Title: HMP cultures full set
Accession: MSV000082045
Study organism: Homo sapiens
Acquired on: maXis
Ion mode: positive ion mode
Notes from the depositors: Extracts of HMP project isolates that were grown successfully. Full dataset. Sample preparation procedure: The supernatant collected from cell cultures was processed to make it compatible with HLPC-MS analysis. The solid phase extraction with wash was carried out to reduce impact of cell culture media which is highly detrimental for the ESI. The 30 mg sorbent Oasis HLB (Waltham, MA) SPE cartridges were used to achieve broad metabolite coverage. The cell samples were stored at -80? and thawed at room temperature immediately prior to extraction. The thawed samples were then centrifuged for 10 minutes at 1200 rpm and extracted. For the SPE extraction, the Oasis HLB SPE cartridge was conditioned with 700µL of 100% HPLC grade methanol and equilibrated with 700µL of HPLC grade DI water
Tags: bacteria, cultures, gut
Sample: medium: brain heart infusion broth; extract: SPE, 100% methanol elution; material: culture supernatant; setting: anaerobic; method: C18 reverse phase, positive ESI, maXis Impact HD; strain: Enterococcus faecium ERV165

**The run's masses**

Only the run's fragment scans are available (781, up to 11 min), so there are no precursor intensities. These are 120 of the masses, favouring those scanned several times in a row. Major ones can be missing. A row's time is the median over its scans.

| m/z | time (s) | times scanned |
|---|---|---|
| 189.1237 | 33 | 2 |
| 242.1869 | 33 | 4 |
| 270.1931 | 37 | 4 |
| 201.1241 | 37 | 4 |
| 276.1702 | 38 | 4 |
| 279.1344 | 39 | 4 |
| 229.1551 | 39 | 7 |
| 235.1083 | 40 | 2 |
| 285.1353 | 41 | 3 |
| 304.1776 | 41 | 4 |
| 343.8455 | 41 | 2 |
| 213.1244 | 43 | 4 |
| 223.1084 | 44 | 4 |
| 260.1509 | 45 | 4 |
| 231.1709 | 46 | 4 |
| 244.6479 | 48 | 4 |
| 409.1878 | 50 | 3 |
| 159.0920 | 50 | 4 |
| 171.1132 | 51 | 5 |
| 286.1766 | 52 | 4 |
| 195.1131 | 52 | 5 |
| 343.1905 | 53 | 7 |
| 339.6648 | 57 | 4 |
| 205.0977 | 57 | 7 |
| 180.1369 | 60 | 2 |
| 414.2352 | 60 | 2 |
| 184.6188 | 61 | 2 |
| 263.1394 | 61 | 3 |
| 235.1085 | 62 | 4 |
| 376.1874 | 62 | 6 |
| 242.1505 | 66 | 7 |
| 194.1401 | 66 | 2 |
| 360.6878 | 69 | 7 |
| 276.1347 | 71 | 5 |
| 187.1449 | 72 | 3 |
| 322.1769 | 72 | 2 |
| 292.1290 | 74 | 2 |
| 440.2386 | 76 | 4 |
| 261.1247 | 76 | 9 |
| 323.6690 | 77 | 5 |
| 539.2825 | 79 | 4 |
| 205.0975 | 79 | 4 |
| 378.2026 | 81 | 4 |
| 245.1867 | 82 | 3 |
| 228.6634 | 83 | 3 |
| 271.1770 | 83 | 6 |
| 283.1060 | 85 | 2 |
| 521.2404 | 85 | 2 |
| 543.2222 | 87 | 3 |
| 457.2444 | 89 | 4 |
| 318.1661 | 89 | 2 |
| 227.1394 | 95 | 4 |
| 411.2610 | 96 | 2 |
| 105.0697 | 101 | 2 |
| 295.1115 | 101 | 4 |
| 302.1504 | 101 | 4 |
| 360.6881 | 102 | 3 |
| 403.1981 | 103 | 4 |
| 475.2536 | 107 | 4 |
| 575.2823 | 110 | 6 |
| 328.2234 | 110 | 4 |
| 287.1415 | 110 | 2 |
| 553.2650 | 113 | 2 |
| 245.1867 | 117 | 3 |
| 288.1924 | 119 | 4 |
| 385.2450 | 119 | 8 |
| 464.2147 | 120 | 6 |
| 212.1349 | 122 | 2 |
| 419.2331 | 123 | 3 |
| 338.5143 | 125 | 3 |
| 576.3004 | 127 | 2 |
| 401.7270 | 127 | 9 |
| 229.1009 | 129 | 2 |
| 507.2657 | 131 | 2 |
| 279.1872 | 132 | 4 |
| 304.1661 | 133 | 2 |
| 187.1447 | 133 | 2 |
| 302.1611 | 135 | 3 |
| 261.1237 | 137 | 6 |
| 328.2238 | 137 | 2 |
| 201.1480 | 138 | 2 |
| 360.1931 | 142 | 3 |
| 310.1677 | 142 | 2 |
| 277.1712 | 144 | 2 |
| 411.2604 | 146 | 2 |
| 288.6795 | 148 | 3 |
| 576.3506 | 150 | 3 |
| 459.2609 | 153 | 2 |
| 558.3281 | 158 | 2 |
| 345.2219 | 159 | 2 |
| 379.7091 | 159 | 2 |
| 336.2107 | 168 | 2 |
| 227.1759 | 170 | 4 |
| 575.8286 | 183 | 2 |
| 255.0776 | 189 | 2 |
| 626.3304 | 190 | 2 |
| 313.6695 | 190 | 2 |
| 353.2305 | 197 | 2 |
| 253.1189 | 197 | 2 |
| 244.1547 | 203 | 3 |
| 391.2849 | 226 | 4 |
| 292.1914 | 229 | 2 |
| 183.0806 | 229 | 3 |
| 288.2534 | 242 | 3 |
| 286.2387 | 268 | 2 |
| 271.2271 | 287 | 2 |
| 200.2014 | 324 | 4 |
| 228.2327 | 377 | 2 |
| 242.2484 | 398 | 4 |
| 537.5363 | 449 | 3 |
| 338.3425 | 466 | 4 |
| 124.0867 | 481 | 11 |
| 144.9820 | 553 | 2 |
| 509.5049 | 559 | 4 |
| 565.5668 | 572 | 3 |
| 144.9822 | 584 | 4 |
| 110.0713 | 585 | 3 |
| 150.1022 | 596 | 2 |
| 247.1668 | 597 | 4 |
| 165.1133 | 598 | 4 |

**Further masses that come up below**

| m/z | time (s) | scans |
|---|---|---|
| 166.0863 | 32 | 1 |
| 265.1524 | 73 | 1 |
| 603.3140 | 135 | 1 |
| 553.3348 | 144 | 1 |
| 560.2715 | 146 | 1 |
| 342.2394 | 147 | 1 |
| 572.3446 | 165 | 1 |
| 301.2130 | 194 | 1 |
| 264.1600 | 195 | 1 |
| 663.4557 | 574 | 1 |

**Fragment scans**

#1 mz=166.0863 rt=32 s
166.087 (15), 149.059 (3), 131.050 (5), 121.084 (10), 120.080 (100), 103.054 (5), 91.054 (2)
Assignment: Phenylalanine, C9H11NO2, [M+H]+, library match (level 2). SMILES NC(Cc1ccccc1)C(=O)O.
Fragment ions:
  103.054 C8H7+ (loss of CH5NO2)
  131.050 C9H7O+ (loss of H2O + NH3)
  149.059 C9H9O2+ (loss of NH3)
  166.087 C9H12NO2+ (precursor)

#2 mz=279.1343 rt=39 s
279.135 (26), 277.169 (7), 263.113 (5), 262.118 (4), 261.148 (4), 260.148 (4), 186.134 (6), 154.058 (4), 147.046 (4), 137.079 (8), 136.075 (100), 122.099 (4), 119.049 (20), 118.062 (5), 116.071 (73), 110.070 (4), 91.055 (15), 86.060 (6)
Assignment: Tentative: tyrosyl-proline (C14H18N2O4, [M+H]+), NC(Cc1ccc(O)cc1)C(=O)N1CCCC1C(=O)O, or a close isomer.
Fragment ions:
  91.055 C7H7+ (loss of C7H12N2O4)
  116.071 C5H10NO2+ (loss of C9H9NO2)
  119.049 C8H7O+ (loss of C6H12N2O3)
  136.075 C8H10NO+ (loss of C6H9NO3)
  279.135 C14H19N2O4+ (precursor)

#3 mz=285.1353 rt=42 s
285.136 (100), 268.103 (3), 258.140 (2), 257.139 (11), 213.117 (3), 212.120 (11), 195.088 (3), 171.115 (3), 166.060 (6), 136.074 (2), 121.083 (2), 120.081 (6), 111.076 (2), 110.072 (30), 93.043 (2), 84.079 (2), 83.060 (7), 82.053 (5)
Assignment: Tentatively CYCLO(-HIS-PHE), O=C1NC(Cc2cnc[nH]2)C(=O)NC1Cc1ccccc1 or a related isomer (C15H16N4O2, [M+H]+).
Fragment ions:
  83.060 C4H7N2+
  110.072 C5H8N3+ (loss of C10H9NO2)
  166.060 C7H8N3O2+ (loss of C8H9N)
  195.088 C8H11N4O2+ (loss of C7H6)
  257.139 C14H17N4O+ (loss of CO)
  285.136 C15H17N4O2+ (precursor)

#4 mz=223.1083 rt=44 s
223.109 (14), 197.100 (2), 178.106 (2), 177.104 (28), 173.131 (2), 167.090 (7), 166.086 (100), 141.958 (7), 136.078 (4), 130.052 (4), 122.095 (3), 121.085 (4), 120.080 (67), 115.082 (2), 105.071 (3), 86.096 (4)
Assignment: [M+H]+ of Glycyl-L-phenylalanine (C11H14N2O3); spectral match. NCC(=O)NC(Cc1ccccc1)C(=O)O.
Fragment ions:
  166.086 C9H12NO2+ (loss of C2H3NO)
  223.109 C11H15N2O3+ (precursor)

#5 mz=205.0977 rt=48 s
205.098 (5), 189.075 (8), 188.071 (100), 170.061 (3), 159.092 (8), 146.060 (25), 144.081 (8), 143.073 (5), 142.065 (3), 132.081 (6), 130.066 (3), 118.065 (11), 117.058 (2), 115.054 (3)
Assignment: Tryptophan, C11H12N2O2, [M+H]+, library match (level 2). SMILES NC(Cc1c[nH]c2ccccc12)C(=O)O The isomer O=C(O)CNCc1c[nH]c2ccccc12 fits about as well.
Fragment ions:
  115.054 C9H7+ (loss of C2H6N2O2)
  118.065 C8H8N+ (loss of C3H5NO2)
  130.066 C9H8N+ (loss of C2H5NO2)
  132.081 C9H10N+ (loss of C2H3NO2)
  142.065 C10H8N+ (loss of CH5NO2)
  144.081 C10H10N+ (loss of CH3NO2)
  146.060 C9H8NO+ (loss of C2H5NO)
  159.092 C10H11N2+ (loss of CH2O2)
  170.061 C11H8NO+ (loss of H2O + NH3)
  188.071 C11H10NO2+ (loss of NH3)
  205.098 C11H13N2O2+ (precursor)

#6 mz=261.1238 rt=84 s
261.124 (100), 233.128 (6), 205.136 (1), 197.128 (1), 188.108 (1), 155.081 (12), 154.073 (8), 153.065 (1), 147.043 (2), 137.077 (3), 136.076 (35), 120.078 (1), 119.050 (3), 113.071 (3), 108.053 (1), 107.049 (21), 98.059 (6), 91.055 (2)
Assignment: C14H16N2O3, [M+H]+: cyclo(tyrosyl-prolyl) or an isomer (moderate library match). O=C1C(Cc2ccc(O)cc2)N=C(O)C2CCCN12.
Fragment ions:
  91.055 C7H7+ (loss of C7H10N2O3)
  98.059 C5H8NO+ (loss of C9H9NO2)
  107.049 C7H7O+ (loss of C7H10N2O2)
  113.071 C5H9N2O+ (loss of C9H8O2)
  119.050 C8H7O+ (loss of C6H10N2O2)
  136.076 C8H10NO+ (loss of C6H7NO2)
  147.043 C9H7O2+ (loss of C5H10N2O)
  153.065 C7H9N2O2+ (loss of C7H8O)
  154.073 C7H10N2O2+•
  155.081 C7H11N2O2+ (loss of C7H6O)
  188.108 C12H14NO+ (loss of C2H3NO2)
  233.128 C13H17N2O2+ (loss of CO)
  261.124 C14H17N2O3+ (precursor)

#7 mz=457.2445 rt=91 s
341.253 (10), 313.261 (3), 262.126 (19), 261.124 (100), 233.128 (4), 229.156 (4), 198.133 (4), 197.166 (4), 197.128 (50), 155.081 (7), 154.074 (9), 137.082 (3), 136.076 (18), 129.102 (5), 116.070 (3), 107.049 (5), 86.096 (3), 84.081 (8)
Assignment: Tentatively Mabetailiamide, CC(C)C1NC(=O)C2CCCN2C(=O)C(Cc2ccc(O)cc2)NC(=O)C2CCCN2C1=O or a related isomer (C24H32N4O5, [M+H]+).
Fragment ions:
  84.081 C5H10N+
  107.049 C7H7O+
  129.102 C6H13N2O+
  136.076 C8H10NO+
  155.081 C7H11N2O2+
  197.128 C10H17N2O2+
  229.156 C11H21N2O3+
  233.128 C13H17N2O2+
  261.124 C14H17N2O3+ (loss of C10H16N2O2)

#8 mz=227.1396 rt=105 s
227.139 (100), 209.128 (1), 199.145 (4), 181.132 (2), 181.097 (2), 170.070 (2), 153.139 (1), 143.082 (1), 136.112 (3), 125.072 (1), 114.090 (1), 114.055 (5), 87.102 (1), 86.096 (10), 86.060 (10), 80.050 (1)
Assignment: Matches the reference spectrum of cyclo(L-Leu-L-4-Hyp). Formula C11H18N2O3, ion [M+H]+, structure CC(C)CC1NC(=O)C2CC(O)CN2C1=O. Regioisomers cannot be ruled out by MS2.
Fragment ions:
  86.060 C4H8NO+ (loss of C7H11NO2)
  86.096 C5H12N+ (loss of C6H7NO3)
  114.055 C5H8NO2+ (loss of C6H11NO)
  114.090 C6H12NO+ (loss of C5H7NO2)
  136.112 C9H14N+ (loss of C2H5NO3)
  143.082 C6H11N2O2+ (loss of C5H8O)
  153.139 C9H17N2+ (loss of C2H2O3)
  199.145 C10H19N2O2+ (loss of CO)
  227.139 C11H19N2O3+ (precursor)

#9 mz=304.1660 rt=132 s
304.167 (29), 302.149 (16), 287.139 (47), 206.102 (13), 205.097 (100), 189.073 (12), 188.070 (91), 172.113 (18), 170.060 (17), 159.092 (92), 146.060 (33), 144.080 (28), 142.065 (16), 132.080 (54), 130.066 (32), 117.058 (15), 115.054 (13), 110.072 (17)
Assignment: Tentatively tryptophylvaline, CC(C)C(NC(=O)C(N)Cc1c[nH]c2ccccc12)C(=O)O or a related isomer (C16H21N3O3, [M+H]+).
Fragment ions:
  110.072 C5H8N3+ (loss of C11H14O3)
  115.054 C9H7+ (loss of C7H15N3O3)
  117.058 C8H7N+•
  130.066 C9H8N+ (loss of C7H14N2O3)
  132.080 C9H10N+ (loss of C7H12N2O3)
  142.065 C10H8N+ (loss of C6H14N2O3)
  144.080 C10H10N+ (loss of C6H12N2O3)
  146.060 C9H8NO+ (loss of C7H14N2O2)
  159.092 C10H11N2+ (loss of C6H11NO3)
  170.060 C11H8NO+ (loss of C5H14N2O2)
  172.113 C12H14N+ (loss of C4H8N2O3)
  188.070 C11H10NO2+ (loss of C5H12N2O)
  205.097 C11H13N2O2+ (loss of C5H9NO)
  287.139 C16H19N2O3+ (loss of NH3)
  304.167 C16H22N3O3+ (precursor)

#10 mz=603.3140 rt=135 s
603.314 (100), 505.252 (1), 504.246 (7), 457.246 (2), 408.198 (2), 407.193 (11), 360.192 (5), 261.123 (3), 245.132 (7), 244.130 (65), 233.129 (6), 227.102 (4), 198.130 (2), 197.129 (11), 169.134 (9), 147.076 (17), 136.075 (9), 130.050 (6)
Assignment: [M+H]+ of C29H42N6O8; probably CC(C)C(N)C(=O)N1CCCC1C(=O)NC(Cc1ccc(O)cc1)C(=O)N1CCCC1C(=O)NC(CCC(N)=O)C(=O)O or a near isomer.
Fragment ions:
  130.050 C5H8NO3+
  136.075 C8H10NO+
  147.076 C5H11N2O3+
  169.134 C9H17N2O+
  197.129 C10H17N2O2+
  233.129 C13H17N2O2+
  244.130 C10H18N3O4+
  261.123 C14H17N2O3+
  360.192 C19H26N3O4+
  504.246 C24H34N5O7+ (loss of C5H9NO)
  603.314 C29H43N6O8+ (precursor)

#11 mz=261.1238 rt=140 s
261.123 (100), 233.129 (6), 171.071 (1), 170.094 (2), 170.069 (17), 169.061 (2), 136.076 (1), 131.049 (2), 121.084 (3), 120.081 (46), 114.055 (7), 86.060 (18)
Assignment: Formula C14H16N2O3, ion [M+H]+. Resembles cyclo(Phe-4-Hyp) (O=C1NC(Cc2ccccc2)C(=O)N2CC(O)CC12) but not peak for peak; possibly an isomer.
Fragment ions:
  114.055 C5H8NO2+ (loss of C9H9NO)
  131.049 C9H7O+ (loss of C5H10N2O2)
  170.069 C7H10N2O3+•
  233.129 C13H17N2O2+ (loss of CO)
  261.123 C14H17N2O3+ (precursor)

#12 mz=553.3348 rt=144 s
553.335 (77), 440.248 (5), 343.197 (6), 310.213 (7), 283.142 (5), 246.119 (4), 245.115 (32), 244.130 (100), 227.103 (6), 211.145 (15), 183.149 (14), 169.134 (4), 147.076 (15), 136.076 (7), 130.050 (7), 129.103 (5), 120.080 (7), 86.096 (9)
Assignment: Tentatively CC(C)CC(N)C(=O)N1CCCC1C(=O)NC(C(=O)N1CCCC1C(=O)NC(CCC(N)=O)C(=O)O)C(C)C or a related isomer (C26H44N6O7, [M+H]+).
Fragment ions:
  86.096 C5H12N+
  129.103 C6H13N2O+
  130.050 C5H8NO3+
  136.076 C8H10NO+
  147.076 C5H11N2O3+
  169.134 C9H17N2O+
  183.149 C10H19N2O+
  211.145 C11H19N2O2+
  244.130 C10H18N3O4+
  310.213 C16H28N3O3+
  343.197 C15H27N4O5+
  440.248 C20H34N5O6+ (loss of C6H11NO)
  553.335 C26H45N6O7+ (precursor)

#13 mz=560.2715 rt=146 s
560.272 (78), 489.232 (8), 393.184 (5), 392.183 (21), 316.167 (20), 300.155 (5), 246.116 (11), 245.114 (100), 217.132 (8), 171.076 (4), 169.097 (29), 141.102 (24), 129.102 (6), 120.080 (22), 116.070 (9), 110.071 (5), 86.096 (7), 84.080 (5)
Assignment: [M+H]+ of C27H37N5O8; probably CC(N)C(=O)N1CCCC1C(=O)NC(Cc1ccccc1)C(=O)N1CCCC1C(=O)NC(CCC(=O)O)C(=O)O or a near isomer.
Fragment ions:
  84.080 C5H10N+
  86.096 C5H12N+
  110.071 C5H8N3+
  116.070 C5H10NO2+
  129.102 C6H13N2O+
  141.102 C7H13N2O+
  169.097 C8H13N2O2+
  171.076 C7H11N2O3+
  245.114 C10H17N2O5+
  300.155 C13H22N3O5+
  316.167 C17H22N3O3+
  489.232 C24H33N4O7+ (loss of C3H5NO)
  560.272 C27H38N5O8+ (precursor)

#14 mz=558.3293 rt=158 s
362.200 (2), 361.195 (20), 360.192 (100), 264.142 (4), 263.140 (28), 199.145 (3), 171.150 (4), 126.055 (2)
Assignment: [M+H]+ of C29H43N5O6; probably CC(C)C(N)C(=O)NC(C(=O)N1CCCC1C(=O)N1CCCC1C(=O)NC(Cc1ccccc1)C(=O)O)C(C)C or a near isomer. Class: Polypeptides.
Fragment ions:
  263.140 C14H19N2O3+
  360.192 C19H26N3O4+ (loss of C10H18N2O2)

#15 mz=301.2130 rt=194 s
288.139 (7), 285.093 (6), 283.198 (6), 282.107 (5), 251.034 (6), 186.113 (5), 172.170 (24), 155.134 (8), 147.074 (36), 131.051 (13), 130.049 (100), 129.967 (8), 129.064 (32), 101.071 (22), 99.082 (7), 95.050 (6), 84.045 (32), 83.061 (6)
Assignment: Tentatively Gln-C10:0, CCCCCCCCCC(=O)NC(CCC(N)=O)C(=O)O or a related isomer (C15H28N2O4, [M+H]+). This scan alone may not settle the call.
Fragment ions:
  83.061 C4H7N2+
  84.045 C4H6NO+
  95.050 C6H7O+
  101.071 C4H9N2O+
  130.049 C5H8NO3+ (loss of C10H21NO)
  172.170 C10H22NO+ (loss of C5H7NO3)
  186.113 C9H16NO3+ (loss of C6H13NO)
Candidates for C15H28N2O4 [M+H]+, with the chance of each:
  Gln-C10:0, CCCCCCCCCC(=O)NC(CCC(N)=O)C(=O)O (28%)
  something else (72%)

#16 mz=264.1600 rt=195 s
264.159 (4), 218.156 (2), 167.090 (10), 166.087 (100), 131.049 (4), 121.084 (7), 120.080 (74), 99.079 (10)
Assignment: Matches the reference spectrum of Phe-C6:0. Formula C15H21NO3, ion [M+H]+, structure OC(=O)C(Cc1ccccc1)NC(=O)CCCCC. Isomers are not excluded.
Fragment ions:
  131.049 C9H7O+ (loss of C6H15NO2)
  166.087 C9H12NO2+ (loss of C6H10O)
  264.159 C15H22NO3+ (precursor)

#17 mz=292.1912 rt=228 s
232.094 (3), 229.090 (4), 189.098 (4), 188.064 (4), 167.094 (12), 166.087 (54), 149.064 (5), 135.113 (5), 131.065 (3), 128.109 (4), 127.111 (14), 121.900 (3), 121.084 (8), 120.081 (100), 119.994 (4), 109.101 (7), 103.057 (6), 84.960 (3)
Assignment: [M+H]+ of C17H25NO3; best candidate, uncertain: Phe-C8:0, CCCCCCCC(=O)NC(Cc1ccccc1)C(=O)O.
Fragment ions:
  109.101 C8H13+ (loss of C9H13NO3)
  127.111 C8H15O+ (loss of C9H11NO2)
  166.087 C9H12NO2+ (loss of C8H14O)
  167.094 C9H13NO2+•
Candidates for C17H25NO3 [M+H]+, with the chance of each:
  Phe-C8:0, CCCCCCCC(=O)NC(Cc1ccccc1)C(=O)O (68%)
  something else (32%)

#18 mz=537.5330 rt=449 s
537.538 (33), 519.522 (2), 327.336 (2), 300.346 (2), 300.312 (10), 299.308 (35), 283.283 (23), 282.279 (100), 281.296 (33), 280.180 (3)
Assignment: Tentatively N-[2-(hexadecanoylamino)ethyl]hexadecanamide, CCCCCCCCCCCCCCCC(=O)NCCNC(=O)CCCCCCCCCCCCCCC or a related isomer (C34H68N2O2, [M+H]+).
Fragment ions:
  281.296 C18H37N2+
  282.279 C18H36NO+
  299.308 C18H39N2O+
  537.538 C34H69N2O2+ (precursor)

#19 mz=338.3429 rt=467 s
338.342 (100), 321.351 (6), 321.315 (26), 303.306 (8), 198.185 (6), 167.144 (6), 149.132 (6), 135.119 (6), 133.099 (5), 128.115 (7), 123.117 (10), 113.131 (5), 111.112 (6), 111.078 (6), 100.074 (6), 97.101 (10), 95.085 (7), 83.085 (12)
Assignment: Probably FA 22:1 amide, C22H43NO, as [M+H]+.

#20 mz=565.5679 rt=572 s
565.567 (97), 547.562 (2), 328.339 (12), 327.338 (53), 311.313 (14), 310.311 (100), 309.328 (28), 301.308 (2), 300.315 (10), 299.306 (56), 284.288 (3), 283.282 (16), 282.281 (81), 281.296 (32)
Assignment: [M+H]+ of C36H72N2O2; probably N-[2-(hexadecanoylamino)ethyl]octadecanamide, CCCCCCCCCCCCCCCCCC(=O)NCCNC(=O)CCCCCCCCCCCCCCC or a near isomer.
Fragment ions:
  281.296 C18H37N2+
  282.281 C18H36NO+
  299.306 C18H39N2O+
  309.328 C20H41N2+
  310.311 C20H40NO+
  327.338 C20H43N2O+
  565.567 C36H73N2O2+ (precursor)

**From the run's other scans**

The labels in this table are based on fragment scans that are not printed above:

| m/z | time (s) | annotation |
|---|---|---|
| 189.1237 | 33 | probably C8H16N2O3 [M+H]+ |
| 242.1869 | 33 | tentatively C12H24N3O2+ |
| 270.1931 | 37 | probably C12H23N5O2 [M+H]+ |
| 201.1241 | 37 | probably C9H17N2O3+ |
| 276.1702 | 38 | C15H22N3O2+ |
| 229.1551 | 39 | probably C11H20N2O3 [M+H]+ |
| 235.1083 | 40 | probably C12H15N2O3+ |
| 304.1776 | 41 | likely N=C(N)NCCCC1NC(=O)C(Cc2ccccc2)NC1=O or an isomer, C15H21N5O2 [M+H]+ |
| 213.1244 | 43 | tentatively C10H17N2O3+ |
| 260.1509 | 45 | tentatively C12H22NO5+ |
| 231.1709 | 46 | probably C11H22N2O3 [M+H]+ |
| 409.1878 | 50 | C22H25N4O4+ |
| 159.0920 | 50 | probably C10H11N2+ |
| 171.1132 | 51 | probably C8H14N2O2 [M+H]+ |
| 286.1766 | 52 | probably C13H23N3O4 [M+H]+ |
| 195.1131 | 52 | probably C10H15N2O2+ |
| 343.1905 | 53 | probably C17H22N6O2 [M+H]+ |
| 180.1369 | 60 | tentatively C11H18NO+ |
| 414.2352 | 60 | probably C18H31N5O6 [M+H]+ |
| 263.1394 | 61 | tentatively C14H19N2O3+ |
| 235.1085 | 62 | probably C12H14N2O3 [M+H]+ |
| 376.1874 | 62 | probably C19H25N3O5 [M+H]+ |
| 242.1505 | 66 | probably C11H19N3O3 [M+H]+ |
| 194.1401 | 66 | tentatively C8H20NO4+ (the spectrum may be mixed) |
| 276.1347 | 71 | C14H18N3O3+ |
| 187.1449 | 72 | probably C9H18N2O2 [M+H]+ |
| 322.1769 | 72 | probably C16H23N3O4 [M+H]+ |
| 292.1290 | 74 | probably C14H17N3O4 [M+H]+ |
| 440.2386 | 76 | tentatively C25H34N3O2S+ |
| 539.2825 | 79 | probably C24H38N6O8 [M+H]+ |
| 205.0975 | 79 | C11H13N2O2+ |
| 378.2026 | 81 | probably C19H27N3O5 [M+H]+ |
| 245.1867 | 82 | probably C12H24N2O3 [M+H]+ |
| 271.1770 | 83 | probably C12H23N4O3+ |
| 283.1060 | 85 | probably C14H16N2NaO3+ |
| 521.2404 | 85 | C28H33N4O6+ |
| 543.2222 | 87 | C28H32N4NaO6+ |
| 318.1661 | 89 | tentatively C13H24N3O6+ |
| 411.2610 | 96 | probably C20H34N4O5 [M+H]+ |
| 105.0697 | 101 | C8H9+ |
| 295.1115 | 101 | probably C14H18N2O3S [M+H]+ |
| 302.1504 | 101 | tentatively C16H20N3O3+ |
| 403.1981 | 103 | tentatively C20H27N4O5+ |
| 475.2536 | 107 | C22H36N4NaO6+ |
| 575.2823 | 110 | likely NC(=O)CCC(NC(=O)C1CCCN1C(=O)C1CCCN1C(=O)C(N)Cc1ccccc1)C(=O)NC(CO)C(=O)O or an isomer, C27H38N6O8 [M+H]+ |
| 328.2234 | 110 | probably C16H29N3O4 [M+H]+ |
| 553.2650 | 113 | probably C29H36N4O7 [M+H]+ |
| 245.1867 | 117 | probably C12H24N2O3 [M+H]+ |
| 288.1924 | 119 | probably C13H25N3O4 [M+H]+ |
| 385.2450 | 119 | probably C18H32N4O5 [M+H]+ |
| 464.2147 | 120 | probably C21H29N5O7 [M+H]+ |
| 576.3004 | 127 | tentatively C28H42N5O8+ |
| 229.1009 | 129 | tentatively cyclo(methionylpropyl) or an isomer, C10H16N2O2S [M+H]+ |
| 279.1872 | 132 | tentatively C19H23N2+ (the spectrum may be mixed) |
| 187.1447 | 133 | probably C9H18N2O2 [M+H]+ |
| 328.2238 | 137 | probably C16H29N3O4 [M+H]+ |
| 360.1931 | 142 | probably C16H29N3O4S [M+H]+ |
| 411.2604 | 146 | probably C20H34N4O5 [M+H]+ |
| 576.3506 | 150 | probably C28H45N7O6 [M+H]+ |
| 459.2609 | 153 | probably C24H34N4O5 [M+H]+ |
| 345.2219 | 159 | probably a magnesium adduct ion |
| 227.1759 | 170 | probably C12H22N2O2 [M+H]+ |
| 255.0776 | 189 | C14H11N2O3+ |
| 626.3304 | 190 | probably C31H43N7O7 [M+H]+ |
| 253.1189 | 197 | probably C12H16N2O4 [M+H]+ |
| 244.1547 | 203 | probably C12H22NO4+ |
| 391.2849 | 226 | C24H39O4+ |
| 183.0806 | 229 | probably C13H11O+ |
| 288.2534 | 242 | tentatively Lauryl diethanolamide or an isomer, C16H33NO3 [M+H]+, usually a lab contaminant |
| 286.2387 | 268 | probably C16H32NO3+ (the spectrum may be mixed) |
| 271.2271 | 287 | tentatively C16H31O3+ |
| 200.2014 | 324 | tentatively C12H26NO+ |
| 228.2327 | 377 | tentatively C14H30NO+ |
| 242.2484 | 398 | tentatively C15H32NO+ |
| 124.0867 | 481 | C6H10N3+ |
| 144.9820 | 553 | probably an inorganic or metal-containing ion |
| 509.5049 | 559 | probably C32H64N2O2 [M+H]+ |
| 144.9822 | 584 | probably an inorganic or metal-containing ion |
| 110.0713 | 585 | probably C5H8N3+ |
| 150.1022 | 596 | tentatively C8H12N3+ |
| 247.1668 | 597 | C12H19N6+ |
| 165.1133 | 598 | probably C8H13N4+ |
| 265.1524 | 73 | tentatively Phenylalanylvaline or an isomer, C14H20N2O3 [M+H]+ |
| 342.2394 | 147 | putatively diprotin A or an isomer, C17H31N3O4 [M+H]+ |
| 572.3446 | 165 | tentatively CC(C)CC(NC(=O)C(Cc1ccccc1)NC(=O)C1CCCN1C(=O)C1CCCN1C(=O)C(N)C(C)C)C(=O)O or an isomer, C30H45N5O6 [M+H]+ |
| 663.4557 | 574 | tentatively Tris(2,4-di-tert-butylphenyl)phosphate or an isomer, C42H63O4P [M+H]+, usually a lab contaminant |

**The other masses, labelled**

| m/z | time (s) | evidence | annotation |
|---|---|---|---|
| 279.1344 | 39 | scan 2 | tentatively tyrosyl-proline or an isomer, C14H18N2O4 [M+H]+ |
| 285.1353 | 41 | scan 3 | tentatively CYCLO(-HIS-PHE) or an isomer, C15H16N4O2 [M+H]+ |
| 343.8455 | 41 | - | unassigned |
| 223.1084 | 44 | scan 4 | putatively Glycyl-L-phenylalanine, C11H14N2O3 [M+H]+ |
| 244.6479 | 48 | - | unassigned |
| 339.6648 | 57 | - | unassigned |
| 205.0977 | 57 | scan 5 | putatively Tryptophan or an isomer, C11H12N2O2 [M+H]+ |
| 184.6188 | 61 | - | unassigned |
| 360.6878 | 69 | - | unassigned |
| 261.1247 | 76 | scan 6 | tentatively cyclo(tyrosyl-prolyl) or an isomer, C14H16N2O3 [M+H]+ |
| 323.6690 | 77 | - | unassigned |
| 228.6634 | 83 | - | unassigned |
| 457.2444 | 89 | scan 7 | tentatively Mabetailiamide or an isomer, C24H32N4O5 [M+H]+ |
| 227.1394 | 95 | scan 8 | putatively cyclo(L-Leu-L-4-Hyp) or an isomer, C11H18N2O3 [M+H]+ |
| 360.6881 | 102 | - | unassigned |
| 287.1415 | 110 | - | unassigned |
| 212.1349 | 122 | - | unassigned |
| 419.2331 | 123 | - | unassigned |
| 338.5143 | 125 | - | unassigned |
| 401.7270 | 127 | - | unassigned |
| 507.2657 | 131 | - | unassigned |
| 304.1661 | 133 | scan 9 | tentatively tryptophylvaline or an isomer, C16H21N3O3 [M+H]+ |
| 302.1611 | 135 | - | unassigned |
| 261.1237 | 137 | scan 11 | tentatively cyclo(Phe-4-Hyp) or an isomer, C14H16N2O3 [M+H]+ |
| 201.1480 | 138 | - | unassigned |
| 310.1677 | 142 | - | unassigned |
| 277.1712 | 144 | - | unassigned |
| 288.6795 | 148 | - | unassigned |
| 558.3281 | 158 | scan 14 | likely CC(C)C(N)C(=O)NC(C(=O)N1CCCC1C(=O)N1CCCC1C(=O)NC(Cc1ccccc1)C(=O)O)C(C)C or an isomer, C29H43N5O6 [M+H]+ |
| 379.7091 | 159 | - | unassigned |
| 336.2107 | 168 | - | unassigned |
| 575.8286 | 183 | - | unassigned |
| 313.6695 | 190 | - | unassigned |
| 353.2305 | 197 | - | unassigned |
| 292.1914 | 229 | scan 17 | tentatively Phe-C8:0, C17H25NO3 [M+H]+ |
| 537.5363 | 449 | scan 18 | tentatively N-[2-(hexadecanoylamino)ethyl]hexadecanamide or an isomer, C34H68N2O2 [M+H]+, usually a lab contaminant |
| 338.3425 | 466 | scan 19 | likely FA 22:1 amide, C22H43NO [M+H]+, usually a lab contaminant |
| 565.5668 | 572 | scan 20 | likely N-[2-(hexadecanoylamino)ethyl]octadecanamide or an isomer, C36H72N2O2 [M+H]+, usually a lab contaminant |
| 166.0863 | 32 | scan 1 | putatively Phenylalanine, C9H11NO2 [M+H]+ |
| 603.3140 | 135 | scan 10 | likely CC(C)C(N)C(=O)N1CCCC1C(=O)NC(Cc1ccc(O)cc1)C(=O)N1CCCC1C(=O)NC(CCC(N)=O)C(=O)O or an isomer, C29H42N6O8 [M+H]+ |
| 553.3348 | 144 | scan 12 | tentatively CC(C)CC(N)C(=O)N1CCCC1C(=O)NC(C(=O)N1CCCC1C(=O)NC(CCC(N)=O)C(=O)O)C(C)C or an isomer, C26H44N6O7 [M+H]+ |
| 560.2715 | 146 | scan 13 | likely CC(N)C(=O)N1CCCC1C(=O)NC(Cc1ccccc1)C(=O)N1CCCC1C(=O)NC(CCC(=O)O)C(=O)O or an isomer, C27H37N5O8 [M+H]+ |
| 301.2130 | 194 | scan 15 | tentatively Gln-C10:0 or an isomer, C15H28N2O4 [M+H]+ |
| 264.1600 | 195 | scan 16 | putatively Phe-C6:0, C15H21NO3 [M+H]+ |

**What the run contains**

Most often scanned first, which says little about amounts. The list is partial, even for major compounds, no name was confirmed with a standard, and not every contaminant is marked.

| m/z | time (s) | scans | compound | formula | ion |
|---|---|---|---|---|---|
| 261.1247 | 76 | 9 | tentatively cyclo(tyrosyl-prolyl) or an isomer | C14H16N2O3 | [M+H]+ |
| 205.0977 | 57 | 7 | putatively Tryptophan or an isomer | C11H12N2O2 | [M+H]+ |
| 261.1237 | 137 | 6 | tentatively cyclo(Phe-4-Hyp) or an isomer | C14H16N2O3 | [M+H]+ |
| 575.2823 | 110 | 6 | likely NC(=O)CCC(NC(=O)C1CCCN1C(=O)C1CCCN1C(=O)C(N)Cc1ccccc1)C(=O)NC(CO)C(=O)O or an isomer | C27H38N6O8 | [M+H]+ |
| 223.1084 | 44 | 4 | putatively Glycyl-L-phenylalanine | C11H14N2O3 | [M+H]+ |
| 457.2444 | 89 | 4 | tentatively Mabetailiamide or an isomer | C24H32N4O5 | [M+H]+ |
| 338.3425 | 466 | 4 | likely FA 22:1 amide, usually a lab contaminant | C22H43NO | [M+H]+ |
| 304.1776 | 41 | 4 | likely N=C(N)NCCCC1NC(=O)C(Cc2ccccc2)NC1=O or an isomer | C15H21N5O2 | [M+H]+ |
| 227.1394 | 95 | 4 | putatively cyclo(L-Leu-L-4-Hyp) or an isomer | C11H18N2O3 | [M+H]+ |
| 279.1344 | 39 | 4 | tentatively tyrosyl-proline or an isomer | C14H18N2O4 | [M+H]+ |
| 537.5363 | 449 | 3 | tentatively N-[2-(hexadecanoylamino)ethyl]hexadecanamide or an isomer, usually a lab contaminant | C34H68N2O2 | [M+H]+ |
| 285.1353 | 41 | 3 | tentatively CYCLO(-HIS-PHE) or an isomer | C15H16N4O2 | [M+H]+ |
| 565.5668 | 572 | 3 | likely N-[2-(hexadecanoylamino)ethyl]octadecanamide or an isomer, usually a lab contaminant | C36H72N2O2 | [M+H]+ |
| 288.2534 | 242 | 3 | tentatively Lauryl diethanolamide or an isomer, usually a lab contaminant | C16H33NO3 | [M+H]+ |
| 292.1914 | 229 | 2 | tentatively Phe-C8:0 | C17H25NO3 | [M+H]+ |
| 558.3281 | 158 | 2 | likely CC(C)C(N)C(=O)NC(C(=O)N1CCCC1C(=O)N1CCCC1C(=O)NC(Cc1ccccc1)C(=O)O)C(C)C or an isomer | C29H43N5O6 | [M+H]+ |
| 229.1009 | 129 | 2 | tentatively cyclo(methionylpropyl) or an isomer | C10H16N2O2S | [M+H]+ |
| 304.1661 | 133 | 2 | tentatively tryptophylvaline or an isomer | C16H21N3O3 | [M+H]+ |
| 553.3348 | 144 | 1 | tentatively CC(C)CC(N)C(=O)N1CCCC1C(=O)NC(C(=O)N1CCCC1C(=O)NC(CCC(N)=O)C(=O)O)C(C)C or an isomer | C26H44N6O7 | [M+H]+ |
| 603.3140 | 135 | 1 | likely CC(C)C(N)C(=O)N1CCCC1C(=O)NC(Cc1ccc(O)cc1)C(=O)N1CCCC1C(=O)NC(CCC(N)=O)C(=O)O or an isomer | C29H42N6O8 | [M+H]+ |
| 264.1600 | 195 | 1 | putatively Phe-C6:0 | C15H21NO3 | [M+H]+ |
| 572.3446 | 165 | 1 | tentatively CC(C)CC(NC(=O)C(Cc1ccccc1)NC(=O)C1CCCN1C(=O)C1CCCN1C(=O)C(N)C(C)C)C(=O)O or an isomer | C30H45N5O6 | [M+H]+ |
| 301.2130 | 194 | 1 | tentatively Gln-C10:0 or an isomer | C15H28N2O4 | [M+H]+ |
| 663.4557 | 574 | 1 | tentatively Tris(2,4-di-tert-butylphenyl)phosphate or an isomer, usually a lab contaminant | C42H63O4P | [M+H]+ |
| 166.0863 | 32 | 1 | putatively Phenylalanine | C9H11NO2 | [M+H]+ |
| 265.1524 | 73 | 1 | tentatively Phenylalanylvaline or an isomer | C14H20N2O3 | [M+H]+ |
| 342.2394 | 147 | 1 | putatively diprotin A or an isomer | C17H31N3O4 | [M+H]+ |
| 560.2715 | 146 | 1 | likely CC(N)C(=O)N1CCCC1C(=O)NC(Cc1ccccc1)C(=O)N1CCCC1C(=O)NC(CCC(=O)O)C(=O)O or an isomer | C27H37N5O8 | [M+H]+ |